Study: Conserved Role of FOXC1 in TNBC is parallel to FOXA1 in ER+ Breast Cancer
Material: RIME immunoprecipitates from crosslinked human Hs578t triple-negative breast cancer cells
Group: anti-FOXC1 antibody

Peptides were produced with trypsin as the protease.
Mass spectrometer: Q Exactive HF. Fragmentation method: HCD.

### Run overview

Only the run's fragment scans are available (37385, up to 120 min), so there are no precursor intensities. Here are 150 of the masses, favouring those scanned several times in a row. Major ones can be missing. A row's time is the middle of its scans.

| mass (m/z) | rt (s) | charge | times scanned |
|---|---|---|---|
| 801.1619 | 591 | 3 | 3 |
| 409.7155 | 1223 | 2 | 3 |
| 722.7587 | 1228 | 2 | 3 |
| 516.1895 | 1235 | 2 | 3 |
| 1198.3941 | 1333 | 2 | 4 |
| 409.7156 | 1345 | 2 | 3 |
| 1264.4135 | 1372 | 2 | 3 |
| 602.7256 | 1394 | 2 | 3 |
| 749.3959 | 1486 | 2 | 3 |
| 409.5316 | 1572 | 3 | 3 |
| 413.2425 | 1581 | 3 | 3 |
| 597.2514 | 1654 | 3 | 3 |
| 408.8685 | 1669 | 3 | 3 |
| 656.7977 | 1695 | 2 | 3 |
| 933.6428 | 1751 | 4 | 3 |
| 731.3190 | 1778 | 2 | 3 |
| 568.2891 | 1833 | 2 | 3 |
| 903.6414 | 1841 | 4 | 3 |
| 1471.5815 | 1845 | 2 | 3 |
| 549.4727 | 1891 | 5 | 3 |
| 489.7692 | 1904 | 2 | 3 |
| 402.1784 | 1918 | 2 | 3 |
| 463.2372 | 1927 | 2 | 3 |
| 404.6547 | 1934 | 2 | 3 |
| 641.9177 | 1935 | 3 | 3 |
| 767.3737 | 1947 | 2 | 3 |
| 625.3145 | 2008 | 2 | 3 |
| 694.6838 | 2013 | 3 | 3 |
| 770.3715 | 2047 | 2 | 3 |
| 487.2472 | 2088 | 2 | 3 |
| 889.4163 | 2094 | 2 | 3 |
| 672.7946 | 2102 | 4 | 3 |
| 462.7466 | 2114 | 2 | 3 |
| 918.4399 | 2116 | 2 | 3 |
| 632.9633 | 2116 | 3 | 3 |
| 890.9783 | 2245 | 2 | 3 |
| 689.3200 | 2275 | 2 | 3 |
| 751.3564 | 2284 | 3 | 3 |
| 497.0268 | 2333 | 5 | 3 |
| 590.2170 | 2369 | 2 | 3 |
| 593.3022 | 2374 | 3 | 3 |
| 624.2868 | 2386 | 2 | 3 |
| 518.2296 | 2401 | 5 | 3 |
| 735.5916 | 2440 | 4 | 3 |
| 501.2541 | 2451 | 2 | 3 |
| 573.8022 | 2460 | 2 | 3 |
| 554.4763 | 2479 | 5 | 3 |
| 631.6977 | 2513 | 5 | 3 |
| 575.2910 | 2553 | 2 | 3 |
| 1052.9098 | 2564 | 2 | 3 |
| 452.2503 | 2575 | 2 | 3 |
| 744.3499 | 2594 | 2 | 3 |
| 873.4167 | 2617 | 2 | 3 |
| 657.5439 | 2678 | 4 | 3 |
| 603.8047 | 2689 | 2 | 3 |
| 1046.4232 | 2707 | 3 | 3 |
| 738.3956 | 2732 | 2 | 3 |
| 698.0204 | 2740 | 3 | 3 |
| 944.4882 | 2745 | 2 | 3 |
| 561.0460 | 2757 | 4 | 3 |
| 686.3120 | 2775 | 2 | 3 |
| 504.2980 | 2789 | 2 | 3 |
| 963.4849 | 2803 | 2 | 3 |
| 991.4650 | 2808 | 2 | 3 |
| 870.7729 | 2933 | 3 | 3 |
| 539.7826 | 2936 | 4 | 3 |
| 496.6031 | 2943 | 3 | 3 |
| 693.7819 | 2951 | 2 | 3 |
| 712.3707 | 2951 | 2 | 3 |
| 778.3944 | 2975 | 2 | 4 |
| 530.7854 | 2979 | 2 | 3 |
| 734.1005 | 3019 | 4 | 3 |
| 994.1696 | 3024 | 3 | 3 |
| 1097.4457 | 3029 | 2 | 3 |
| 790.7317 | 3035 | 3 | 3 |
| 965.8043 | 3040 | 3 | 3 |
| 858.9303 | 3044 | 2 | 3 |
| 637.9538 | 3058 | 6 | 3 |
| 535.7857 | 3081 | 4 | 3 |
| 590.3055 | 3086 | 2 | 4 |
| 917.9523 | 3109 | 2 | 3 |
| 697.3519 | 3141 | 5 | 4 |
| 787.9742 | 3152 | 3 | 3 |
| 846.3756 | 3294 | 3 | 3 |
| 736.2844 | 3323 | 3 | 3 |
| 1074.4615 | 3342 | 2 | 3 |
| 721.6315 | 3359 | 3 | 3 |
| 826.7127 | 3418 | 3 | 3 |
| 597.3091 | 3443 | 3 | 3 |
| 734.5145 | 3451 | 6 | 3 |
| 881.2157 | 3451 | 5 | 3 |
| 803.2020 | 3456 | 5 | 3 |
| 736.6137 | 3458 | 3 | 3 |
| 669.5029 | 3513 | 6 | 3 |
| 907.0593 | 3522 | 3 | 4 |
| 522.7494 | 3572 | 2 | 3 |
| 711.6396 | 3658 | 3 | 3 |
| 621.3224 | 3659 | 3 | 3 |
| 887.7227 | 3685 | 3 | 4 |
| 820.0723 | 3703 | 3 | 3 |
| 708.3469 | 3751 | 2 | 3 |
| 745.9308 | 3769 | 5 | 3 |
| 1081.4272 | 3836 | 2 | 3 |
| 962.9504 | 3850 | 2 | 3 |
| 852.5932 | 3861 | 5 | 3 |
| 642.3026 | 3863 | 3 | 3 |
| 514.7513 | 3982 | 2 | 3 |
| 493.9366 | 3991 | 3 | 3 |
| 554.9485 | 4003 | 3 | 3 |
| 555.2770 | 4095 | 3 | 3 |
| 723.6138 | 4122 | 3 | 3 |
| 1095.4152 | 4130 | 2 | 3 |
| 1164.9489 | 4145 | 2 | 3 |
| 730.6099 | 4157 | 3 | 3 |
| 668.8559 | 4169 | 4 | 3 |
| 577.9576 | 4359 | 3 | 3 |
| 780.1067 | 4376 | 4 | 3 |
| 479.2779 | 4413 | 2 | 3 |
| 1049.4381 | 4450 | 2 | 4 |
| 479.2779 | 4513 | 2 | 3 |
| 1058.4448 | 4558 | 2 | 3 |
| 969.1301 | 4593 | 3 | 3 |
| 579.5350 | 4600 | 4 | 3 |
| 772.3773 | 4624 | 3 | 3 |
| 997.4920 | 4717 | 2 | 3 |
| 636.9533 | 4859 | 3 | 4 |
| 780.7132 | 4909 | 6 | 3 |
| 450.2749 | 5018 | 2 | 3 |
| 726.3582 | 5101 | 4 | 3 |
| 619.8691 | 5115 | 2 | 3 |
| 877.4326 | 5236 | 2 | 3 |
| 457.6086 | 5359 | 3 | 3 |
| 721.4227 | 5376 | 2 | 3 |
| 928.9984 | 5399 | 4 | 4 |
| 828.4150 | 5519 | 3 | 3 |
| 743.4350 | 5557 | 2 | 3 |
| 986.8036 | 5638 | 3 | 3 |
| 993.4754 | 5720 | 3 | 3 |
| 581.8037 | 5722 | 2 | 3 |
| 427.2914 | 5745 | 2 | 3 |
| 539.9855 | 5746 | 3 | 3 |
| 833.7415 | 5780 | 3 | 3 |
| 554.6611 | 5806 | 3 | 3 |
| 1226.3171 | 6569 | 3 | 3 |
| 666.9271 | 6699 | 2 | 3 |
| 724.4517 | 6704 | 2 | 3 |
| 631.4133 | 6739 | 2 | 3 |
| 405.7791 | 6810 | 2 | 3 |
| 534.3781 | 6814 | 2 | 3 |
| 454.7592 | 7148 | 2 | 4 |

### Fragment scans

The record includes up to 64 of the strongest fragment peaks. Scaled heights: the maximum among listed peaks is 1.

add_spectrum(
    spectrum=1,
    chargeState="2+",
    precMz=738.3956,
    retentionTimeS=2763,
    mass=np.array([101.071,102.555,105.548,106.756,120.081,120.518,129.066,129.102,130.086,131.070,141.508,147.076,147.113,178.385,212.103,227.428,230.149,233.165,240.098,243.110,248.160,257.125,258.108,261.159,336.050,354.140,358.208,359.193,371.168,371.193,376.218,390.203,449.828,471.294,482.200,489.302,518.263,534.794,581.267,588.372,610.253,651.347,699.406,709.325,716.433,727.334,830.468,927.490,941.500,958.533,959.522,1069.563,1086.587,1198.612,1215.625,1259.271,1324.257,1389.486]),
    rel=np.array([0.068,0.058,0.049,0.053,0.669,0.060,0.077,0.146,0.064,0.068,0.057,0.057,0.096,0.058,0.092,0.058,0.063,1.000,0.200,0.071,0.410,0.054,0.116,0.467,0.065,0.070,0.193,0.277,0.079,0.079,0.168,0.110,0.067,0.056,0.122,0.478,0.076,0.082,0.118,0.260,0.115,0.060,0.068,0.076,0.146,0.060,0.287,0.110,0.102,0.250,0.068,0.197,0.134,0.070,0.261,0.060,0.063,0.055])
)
Possible sequences: {"FLEQQNQVLQTK": "99%"}
Protein: Keratin, type II cytoskeletal 1 (KRT1, P04264) (or a close relative), a common contaminant
Assignments:
mz,ion
233.165,a2
120.081,F immonium
489.302,y4
261.159,b2
248.160,y2
830.468,y7
359.193,y3-NH3
1215.625,y10
588.372,y5
958.533,y8
240.098,internal EQ-H2O
1069.563,y9-NH3
358.208,y3-H2O
376.218,y3
129.102,y1-H2O
716.433,y6
1086.587,y9
258.108,internal EQ
390.203,b3
941.500,y8-NH3
147.113,y1
534.794,y9-H2O^2
371.193,internal LEQ
371.168,internal QQN
518.263,b4
243.110,internal QN
1198.612,y10-NH3
101.071,Q immonium
699.406,y6-NH3
130.086,y1-NH3
230.149,y2-H2O
471.294,y4-H2O
257.125,internal QQ

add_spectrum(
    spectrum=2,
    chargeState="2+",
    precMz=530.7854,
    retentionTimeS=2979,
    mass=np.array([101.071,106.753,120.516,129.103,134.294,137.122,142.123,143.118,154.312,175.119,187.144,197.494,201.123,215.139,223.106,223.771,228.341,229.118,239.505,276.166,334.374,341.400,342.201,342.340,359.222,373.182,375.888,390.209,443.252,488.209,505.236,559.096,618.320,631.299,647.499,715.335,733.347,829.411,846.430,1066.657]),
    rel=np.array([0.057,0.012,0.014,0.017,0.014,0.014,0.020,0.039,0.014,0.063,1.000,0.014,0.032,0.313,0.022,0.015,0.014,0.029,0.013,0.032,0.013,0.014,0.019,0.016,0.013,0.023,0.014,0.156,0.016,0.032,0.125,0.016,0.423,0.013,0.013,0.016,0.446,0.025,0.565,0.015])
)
Possible sequences: {"TLLDIDNTR": "99%"}
Protein: Keratin, type I cytoskeletal 9 (KRT9, P35527) (or a close relative), a common contaminant
Assignments:
mz,ion
187.144,a2
846.430,y7
733.347,y6
618.320,y5
215.139,b2
390.209,y3
505.236,y4
175.119,y1
276.166,y2
201.123,internal LD-CO
488.209,y4-NH3
229.118,internal LD
829.411,y7-NH3
373.182,y3-NH3
342.201,internal LLD
443.252,b4
715.335,y6-H2O

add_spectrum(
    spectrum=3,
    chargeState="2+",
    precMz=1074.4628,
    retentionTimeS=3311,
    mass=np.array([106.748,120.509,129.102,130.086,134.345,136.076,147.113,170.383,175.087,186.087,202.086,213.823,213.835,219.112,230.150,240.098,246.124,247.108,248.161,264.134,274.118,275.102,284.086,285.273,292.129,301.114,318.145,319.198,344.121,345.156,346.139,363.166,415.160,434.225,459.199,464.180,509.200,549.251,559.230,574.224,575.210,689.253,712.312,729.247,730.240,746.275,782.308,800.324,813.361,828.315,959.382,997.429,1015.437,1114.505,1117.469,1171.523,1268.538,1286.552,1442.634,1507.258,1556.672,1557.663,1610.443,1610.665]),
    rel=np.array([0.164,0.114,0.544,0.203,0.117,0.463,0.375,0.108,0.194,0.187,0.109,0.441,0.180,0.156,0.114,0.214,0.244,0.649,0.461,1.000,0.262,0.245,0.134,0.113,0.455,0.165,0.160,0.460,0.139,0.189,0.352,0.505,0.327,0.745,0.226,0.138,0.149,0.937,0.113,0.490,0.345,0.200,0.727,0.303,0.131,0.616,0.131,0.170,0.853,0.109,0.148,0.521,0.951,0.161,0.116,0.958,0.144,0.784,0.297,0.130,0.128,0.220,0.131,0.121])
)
Possible sequences: {"QYANDNGVDGVW[Oxidation]TYDDATK": "90%"}
Protein: Immunoglobulin G-binding protein G (spg, P06654, Streptococcus sp.), a common contaminant
Assignments:
mz,ion
264.134,a2
1171.523,y10
1015.437,y8
549.251,y5
813.361,y7
1286.552,y11
434.225,y4
712.312,y6
746.275,b7-NH3
129.102,y1-H2O
997.429,y8-H2O
363.166,b3
574.224,b5-H2O
136.076,Y immonium
248.161,y2
319.198,y3
292.129,b2
147.113,y1
346.139,b3-NH3
575.210,b5-NH3
415.160,internal ANDN
1442.634,y13
274.118,b2-H2O
275.102,b2-NH3
459.199,b4-H2O
1557.663,y14 13C
130.086,y1-NH3
689.253,b6-NH3
345.156,b3-H2O
186.087,internal AN
301.114,internal AND
1114.505,y9
959.382,b9-H2O
1268.538,y11-H2O
344.121,internal NDN
464.180,internal YAND
1556.672,y14
230.150,y2-H2O

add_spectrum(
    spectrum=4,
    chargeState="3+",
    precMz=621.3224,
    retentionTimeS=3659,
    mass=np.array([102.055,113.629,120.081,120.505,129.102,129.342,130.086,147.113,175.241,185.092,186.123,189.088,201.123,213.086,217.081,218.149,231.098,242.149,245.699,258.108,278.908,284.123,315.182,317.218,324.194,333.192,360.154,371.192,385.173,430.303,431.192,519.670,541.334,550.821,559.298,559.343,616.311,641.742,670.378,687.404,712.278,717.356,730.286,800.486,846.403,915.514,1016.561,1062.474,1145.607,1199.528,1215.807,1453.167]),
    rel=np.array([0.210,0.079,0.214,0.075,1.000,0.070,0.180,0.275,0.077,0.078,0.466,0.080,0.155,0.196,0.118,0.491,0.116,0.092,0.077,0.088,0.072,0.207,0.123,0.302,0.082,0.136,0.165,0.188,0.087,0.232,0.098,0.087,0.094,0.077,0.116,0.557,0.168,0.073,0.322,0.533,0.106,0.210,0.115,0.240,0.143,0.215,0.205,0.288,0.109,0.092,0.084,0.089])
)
Possible sequences: {"GKFPDATETDLQELVAK": "99%"}
Protein: Vitamin D-binding protein (GC, Q3MHN5, Bos taurus), a common contaminant
Assignments:
mz,ion
129.102,y1-H2O
559.343,y5
687.404,y6
218.149,y2
186.123,b2
670.378,y6-NH3
317.218,y3
1062.474,b10
147.113,y1
800.486,y7
430.303,y4
915.514,y8
120.081,F immonium
717.356,b7
102.055,E immonium
284.123,internal PDA
1016.561,y9
213.086,internal PD
371.192,internal LQE
130.086,y1-NH3
616.311,b6
360.154,internal FPD
201.123,y2-NH3
846.403,b8
333.192,b3
315.182,b3-H2O
217.081,internal TD
231.098,internal TE
1145.607,y10
431.192,internal FPDA
541.334,y5-H2O
242.149,internal LQ
258.108,internal QE
385.173,internal PDAT
189.088,internal TD-CO
185.092,internal PD-CO

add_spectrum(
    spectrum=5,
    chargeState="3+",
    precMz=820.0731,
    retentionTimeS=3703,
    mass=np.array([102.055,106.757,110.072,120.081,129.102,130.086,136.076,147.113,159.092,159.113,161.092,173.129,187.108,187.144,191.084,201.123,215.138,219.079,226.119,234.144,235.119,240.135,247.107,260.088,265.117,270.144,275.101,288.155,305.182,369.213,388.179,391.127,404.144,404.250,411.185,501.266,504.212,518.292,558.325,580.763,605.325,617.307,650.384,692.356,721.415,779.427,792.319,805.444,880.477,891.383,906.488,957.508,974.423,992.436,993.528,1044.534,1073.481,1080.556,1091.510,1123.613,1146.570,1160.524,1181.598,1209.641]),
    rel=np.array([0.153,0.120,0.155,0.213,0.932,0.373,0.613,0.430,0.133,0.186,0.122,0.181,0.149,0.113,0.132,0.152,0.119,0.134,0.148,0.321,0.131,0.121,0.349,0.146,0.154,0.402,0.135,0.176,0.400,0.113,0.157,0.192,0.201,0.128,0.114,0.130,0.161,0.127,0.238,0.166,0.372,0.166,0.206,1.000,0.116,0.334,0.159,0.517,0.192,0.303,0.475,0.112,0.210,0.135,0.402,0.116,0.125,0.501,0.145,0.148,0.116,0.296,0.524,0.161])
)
Possible sequences: {"MSGDLSSNVTVSVTSSTISSNVASK": "99%"}
Protein: Keratin, type II cytoskeletal 2 epidermal (KRT2, P35908) (or a close relative), a common contaminant
Assignments:
mz,ion
692.356,y7
129.102,y1-H2O
1181.598,y12
805.444,y8
1080.556,y11
906.488,y9
147.113,y1
993.528,y10
305.182,y3
130.086,y1-NH3
605.325,y6
234.144,y2
891.383,b9
1160.524,b12-H2O
974.423,b10-H2O
391.127,b4
159.113,internal VS-CO
173.129,internal LS-CO
288.155,y3-NH3
504.212,b5
792.319,b8
388.179,internal SSNV
201.123,internal LS
187.108,internal VS
260.088,internal SGD
1091.510,b11
992.436,b10
219.079,b2
191.084,a2
501.266,y5-NH3
404.250,y4
518.292,y5
215.138,internal TI
187.144,internal TI-CO

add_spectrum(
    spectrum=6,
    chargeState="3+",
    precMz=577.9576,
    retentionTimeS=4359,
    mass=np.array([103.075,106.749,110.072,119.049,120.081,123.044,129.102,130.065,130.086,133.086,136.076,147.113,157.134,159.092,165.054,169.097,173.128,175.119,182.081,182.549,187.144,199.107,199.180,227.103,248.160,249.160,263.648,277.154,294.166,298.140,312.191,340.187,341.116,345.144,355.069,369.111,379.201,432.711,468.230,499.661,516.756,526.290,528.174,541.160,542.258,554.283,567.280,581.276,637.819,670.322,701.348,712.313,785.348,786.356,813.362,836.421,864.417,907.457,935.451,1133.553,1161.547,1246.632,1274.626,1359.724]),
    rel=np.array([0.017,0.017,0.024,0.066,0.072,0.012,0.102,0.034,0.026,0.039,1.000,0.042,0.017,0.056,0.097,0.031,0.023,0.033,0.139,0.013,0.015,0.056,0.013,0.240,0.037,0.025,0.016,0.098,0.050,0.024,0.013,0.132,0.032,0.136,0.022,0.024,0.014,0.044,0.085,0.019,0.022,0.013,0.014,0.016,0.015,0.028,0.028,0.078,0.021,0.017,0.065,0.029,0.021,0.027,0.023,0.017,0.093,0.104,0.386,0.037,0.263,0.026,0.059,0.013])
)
Possible sequences: {"RHPYFYAPELLYY": "99%"}
Protein: Albumin (ALB, P02769, Bos taurus), a common contaminant
Assignments:
mz,ion
136.076,Y immonium
935.451,b7
1161.547,b9
227.103,internal PE
182.081,y1
345.144,y2
340.187,internal PEL
907.457,a7
277.154,internal LY
864.417,b6
468.230,b7^2
581.276,b9^2
120.081,F immonium
701.348,b5
1274.626,b10
199.107,internal PE-CO
294.166,b2
432.711,b6^2
1133.553,a9
169.097,internal AP
554.283,b4
1246.632,a10
249.160,internal LY-CO
110.072,H immonium
298.140,internal APE
516.756,b8^2
637.819,b10^2
836.421,a6
526.290,a4

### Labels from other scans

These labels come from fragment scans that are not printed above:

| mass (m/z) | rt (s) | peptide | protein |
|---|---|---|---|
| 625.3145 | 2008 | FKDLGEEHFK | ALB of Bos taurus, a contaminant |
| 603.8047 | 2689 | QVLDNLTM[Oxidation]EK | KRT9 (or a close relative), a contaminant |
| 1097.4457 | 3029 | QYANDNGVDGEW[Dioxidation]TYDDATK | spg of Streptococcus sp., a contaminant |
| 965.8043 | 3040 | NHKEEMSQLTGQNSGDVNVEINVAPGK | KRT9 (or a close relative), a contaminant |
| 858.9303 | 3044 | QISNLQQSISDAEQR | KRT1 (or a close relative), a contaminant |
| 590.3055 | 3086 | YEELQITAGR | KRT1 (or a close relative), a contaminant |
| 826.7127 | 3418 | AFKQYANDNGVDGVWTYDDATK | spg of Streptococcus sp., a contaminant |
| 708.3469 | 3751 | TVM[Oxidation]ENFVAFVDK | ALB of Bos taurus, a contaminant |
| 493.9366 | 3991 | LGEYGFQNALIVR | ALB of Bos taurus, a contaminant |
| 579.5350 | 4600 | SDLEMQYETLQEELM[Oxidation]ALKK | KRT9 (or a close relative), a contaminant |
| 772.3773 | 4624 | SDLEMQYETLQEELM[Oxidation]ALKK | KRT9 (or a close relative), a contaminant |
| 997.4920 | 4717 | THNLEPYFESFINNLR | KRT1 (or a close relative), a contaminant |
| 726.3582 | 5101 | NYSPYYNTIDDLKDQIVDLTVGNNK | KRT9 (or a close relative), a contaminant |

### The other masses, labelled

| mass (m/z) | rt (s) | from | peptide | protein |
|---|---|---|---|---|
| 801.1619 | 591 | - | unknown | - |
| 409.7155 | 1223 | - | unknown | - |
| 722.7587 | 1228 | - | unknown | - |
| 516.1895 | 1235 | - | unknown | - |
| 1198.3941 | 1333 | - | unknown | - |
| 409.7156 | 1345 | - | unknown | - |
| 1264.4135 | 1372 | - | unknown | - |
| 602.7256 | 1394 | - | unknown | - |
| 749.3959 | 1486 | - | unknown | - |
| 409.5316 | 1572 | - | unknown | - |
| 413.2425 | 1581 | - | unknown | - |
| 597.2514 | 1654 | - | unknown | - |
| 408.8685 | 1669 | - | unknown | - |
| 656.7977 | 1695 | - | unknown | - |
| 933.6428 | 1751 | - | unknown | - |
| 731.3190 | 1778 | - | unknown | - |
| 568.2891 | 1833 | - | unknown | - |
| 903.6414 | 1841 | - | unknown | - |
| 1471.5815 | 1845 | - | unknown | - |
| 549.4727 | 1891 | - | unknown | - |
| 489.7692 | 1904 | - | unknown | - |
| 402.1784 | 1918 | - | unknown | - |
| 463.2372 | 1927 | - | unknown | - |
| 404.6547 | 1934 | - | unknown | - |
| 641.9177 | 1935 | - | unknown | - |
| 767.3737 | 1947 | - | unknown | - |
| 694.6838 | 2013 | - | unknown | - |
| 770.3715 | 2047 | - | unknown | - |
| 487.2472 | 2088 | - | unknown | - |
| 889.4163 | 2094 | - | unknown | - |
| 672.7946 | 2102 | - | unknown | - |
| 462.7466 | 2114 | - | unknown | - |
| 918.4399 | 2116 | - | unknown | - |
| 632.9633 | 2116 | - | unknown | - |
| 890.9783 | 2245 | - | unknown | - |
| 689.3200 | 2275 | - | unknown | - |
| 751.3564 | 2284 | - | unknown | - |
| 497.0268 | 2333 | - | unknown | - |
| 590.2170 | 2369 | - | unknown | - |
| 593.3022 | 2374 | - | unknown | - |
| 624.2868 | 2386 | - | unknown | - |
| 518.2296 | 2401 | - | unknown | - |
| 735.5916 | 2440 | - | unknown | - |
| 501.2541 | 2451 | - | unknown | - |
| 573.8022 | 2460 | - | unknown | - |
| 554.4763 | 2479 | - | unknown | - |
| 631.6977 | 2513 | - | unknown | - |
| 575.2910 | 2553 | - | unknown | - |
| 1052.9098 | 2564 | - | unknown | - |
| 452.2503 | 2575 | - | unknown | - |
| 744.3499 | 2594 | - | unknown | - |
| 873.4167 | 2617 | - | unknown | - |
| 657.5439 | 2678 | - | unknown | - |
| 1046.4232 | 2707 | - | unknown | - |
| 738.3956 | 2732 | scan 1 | FLEQQNQVLQTK | KRT1 (or a close relative), a contaminant |
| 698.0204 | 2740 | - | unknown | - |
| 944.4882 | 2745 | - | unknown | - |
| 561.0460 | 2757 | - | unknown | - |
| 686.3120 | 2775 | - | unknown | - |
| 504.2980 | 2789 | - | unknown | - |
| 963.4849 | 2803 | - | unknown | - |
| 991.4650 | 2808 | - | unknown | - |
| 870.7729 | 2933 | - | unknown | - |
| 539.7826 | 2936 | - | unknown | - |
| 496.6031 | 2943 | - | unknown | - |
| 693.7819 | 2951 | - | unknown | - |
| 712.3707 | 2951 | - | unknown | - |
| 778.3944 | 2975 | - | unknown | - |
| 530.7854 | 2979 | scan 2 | TLLDIDNTR | KRT9 (or a close relative), a contaminant |
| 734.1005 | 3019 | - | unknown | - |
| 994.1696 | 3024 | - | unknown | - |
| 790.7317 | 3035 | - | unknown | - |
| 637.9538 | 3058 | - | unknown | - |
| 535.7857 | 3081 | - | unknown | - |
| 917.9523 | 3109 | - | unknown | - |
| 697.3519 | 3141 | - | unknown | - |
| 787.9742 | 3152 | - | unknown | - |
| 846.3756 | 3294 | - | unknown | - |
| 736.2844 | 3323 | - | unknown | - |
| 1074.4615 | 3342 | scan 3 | QYANDNGVDGVW[Oxidation]TYDDATK | spg of Streptococcus sp., a contaminant |
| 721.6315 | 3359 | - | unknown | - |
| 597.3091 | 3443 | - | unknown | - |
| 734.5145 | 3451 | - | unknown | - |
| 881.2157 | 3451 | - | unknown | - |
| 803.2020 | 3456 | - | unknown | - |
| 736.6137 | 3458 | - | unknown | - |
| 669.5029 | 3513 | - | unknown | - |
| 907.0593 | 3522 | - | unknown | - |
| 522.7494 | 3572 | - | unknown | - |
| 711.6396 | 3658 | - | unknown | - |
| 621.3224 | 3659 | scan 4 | GKFPDATETDLQELVAK | GC of Bos taurus, a contaminant |
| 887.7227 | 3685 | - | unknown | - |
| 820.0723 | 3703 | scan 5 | MSGDLSSNVTVSVTSSTISSNVASK | KRT2 (or a close relative), a contaminant |
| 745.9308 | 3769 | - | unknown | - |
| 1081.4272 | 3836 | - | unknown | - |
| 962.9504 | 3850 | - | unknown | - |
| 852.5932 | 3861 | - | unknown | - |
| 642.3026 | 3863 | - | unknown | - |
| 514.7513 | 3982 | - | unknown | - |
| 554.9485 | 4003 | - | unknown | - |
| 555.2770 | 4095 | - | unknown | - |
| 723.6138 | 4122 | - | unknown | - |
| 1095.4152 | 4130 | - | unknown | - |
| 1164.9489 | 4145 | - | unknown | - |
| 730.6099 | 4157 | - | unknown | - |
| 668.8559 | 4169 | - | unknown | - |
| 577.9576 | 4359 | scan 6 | RHPYFYAPELLYY | ALB of Bos taurus, a contaminant |
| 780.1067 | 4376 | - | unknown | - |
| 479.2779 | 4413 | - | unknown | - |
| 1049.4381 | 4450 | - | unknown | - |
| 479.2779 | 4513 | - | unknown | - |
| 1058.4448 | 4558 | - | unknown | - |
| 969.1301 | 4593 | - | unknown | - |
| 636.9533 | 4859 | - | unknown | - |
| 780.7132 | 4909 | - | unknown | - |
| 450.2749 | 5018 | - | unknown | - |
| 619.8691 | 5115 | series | likely an ethoxylated polymer, one of a series 44.026 Da apart in neutral mass | - |
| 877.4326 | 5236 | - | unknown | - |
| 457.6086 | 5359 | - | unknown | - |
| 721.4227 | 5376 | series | likely an ethoxylated polymer, one of a series 44.026 Da apart in neutral mass | - |
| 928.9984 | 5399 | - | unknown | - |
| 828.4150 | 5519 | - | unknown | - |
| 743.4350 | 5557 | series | likely an ethoxylated polymer, one of a series 44.026 Da apart in neutral mass | - |
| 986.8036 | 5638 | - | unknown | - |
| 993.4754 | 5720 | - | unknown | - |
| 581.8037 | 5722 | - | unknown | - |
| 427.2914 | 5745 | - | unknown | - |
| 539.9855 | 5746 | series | likely an ethoxylated polymer, one of a series 44.026 Da apart in neutral mass | - |
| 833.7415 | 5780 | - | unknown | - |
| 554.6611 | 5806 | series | likely an ethoxylated polymer, one of a series 44.026 Da apart in neutral mass | - |
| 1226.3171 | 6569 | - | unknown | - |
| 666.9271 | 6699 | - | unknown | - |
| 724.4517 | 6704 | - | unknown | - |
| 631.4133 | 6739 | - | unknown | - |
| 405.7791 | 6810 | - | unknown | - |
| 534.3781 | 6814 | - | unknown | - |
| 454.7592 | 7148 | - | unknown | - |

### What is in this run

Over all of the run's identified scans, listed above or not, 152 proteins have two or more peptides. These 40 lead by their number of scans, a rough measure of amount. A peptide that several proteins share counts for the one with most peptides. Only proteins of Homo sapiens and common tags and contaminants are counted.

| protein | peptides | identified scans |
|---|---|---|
| Albumin (ALB, P02769, Bos taurus), a common contaminant | 58 | 615 |
| Immunoglobulin G-binding protein G (spg, P06654, Streptococcus sp.), a common contaminant | 53 | 427 |
| Keratin, type I cytoskeletal 9 (KRT9, P35527), a common contaminant | 59 | 295 |
| Keratin, type II cytoskeletal 1 (KRT1, P04264), a common contaminant | 70 | 279 |
| Keratin, type I cytoskeletal 10 (KRT10, P13645), a common contaminant | 49 | 153 |
| Keratin, type II cytoskeletal 2 epidermal (KRT2, P35908), a common contaminant | 42 | 128 |
| Desmoplakin (DSP, P15924) | 40 | 53 |
| Keratin, type I cytoskeletal 14 (KRT14, P02533), a common contaminant | 27 | 43 |
| Vimentin (VIM, P08670) | 23 | 43 |
| Keratin, type II cytoskeletal 5 (KRT5, P13647), a common contaminant | 21 | 35 |
| Keratin, type I cytoskeletal 16 (KRT16, P08779), a common contaminant | 15 | 29 |
| Transthyretin (TTR, O46375, Bos taurus), a common contaminant | 11 | 26 |
| Alpha-2-macroglobulin (A2M, Q7SIH1, Bos taurus), a common contaminant | 19 | 25 |
| Keratin, type II cytoskeletal 6A (KRT6A, P02538), a common contaminant | 14 | 25 |
| Desmoglein-1 (DSG1, Q02413), a common contaminant | 16 | 23 |
| Junction plakoglobin (JUP, P14923) | 15 | 20 |
| Actin, cytoplasmic 2 (ACTG1, P63261) (or a close relative) | 11 | 19 |
| Ceruloplasmin (CP, P00450) | 6 | 19 |
| Prelamin-A/C (LMNA, P02545) | 15 | 15 |
| Immunoglobulin heavy constant gamma 2 (IGHG2, P01859) | 3 | 14 |
| Complement C3 (C3, Q2UVX4, Bos taurus), a common contaminant | 10 | 13 |
| Heterogeneous nuclear ribonucleoproteins A2/B1 (HNRNPA2B1, P22626) | 9 | 13 |
| Keratin, type II cytoskeletal 78 (KRT78, Q8N1N4), a common contaminant | 11 | 12 |
| Heterogeneous nuclear ribonucleoprotein M (HNRNPM, P52272) | 10 | 11 |
| Heterogeneous nuclear ribonucleoprotein K (HNRNPK, P61978) | 8 | 11 |
| Matrin-3 (MATR3, P43243) | 8 | 11 |
| Glyceraldehyde-3-phosphate dehydrogenase (GAPDH, P04406) | 7 | 11 |
| Desmocollin-1 (DSC1, Q08554), a common contaminant | 5 | 11 |
| Keratin, type II cytoskeletal 1b (KRT77, Q7Z794), a common contaminant | 9 | 10 |
| Vitamin D-binding protein (GC, Q3MHN5, Bos taurus), a common contaminant | 7 | 10 |
| Histone H4 (H4C1, P62805) | 5 | 10 |
| Trypsin (P00761, Sus scrofa), a common contaminant | 3 | 10 |
| Myosin-9 (MYH9, P35579) | 9 | 9 |
| Keratin, type I cytoskeletal 17 (KRT17, Q04695), a common contaminant | 8 | 9 |
| Annexin A2 (ANXA2, P07355) | 8 | 9 |
| Arginase-1 (ARG1, P05089) | 7 | 9 |
| Heterogeneous nuclear ribonucleoprotein A1 (HNRNPA1, P09651) | 6 | 9 |
| Keratin, type II cytoskeletal 80 (KRT80, Q6KB66), a common contaminant | 8 | 8 |
| Elongation factor 1-alpha 1 (EEF1A1, P68104) (or a close relative) | 6 | 8 |
| Heat shock cognate 71 kDa protein (HSPA8, P11142) | 6 | 8 |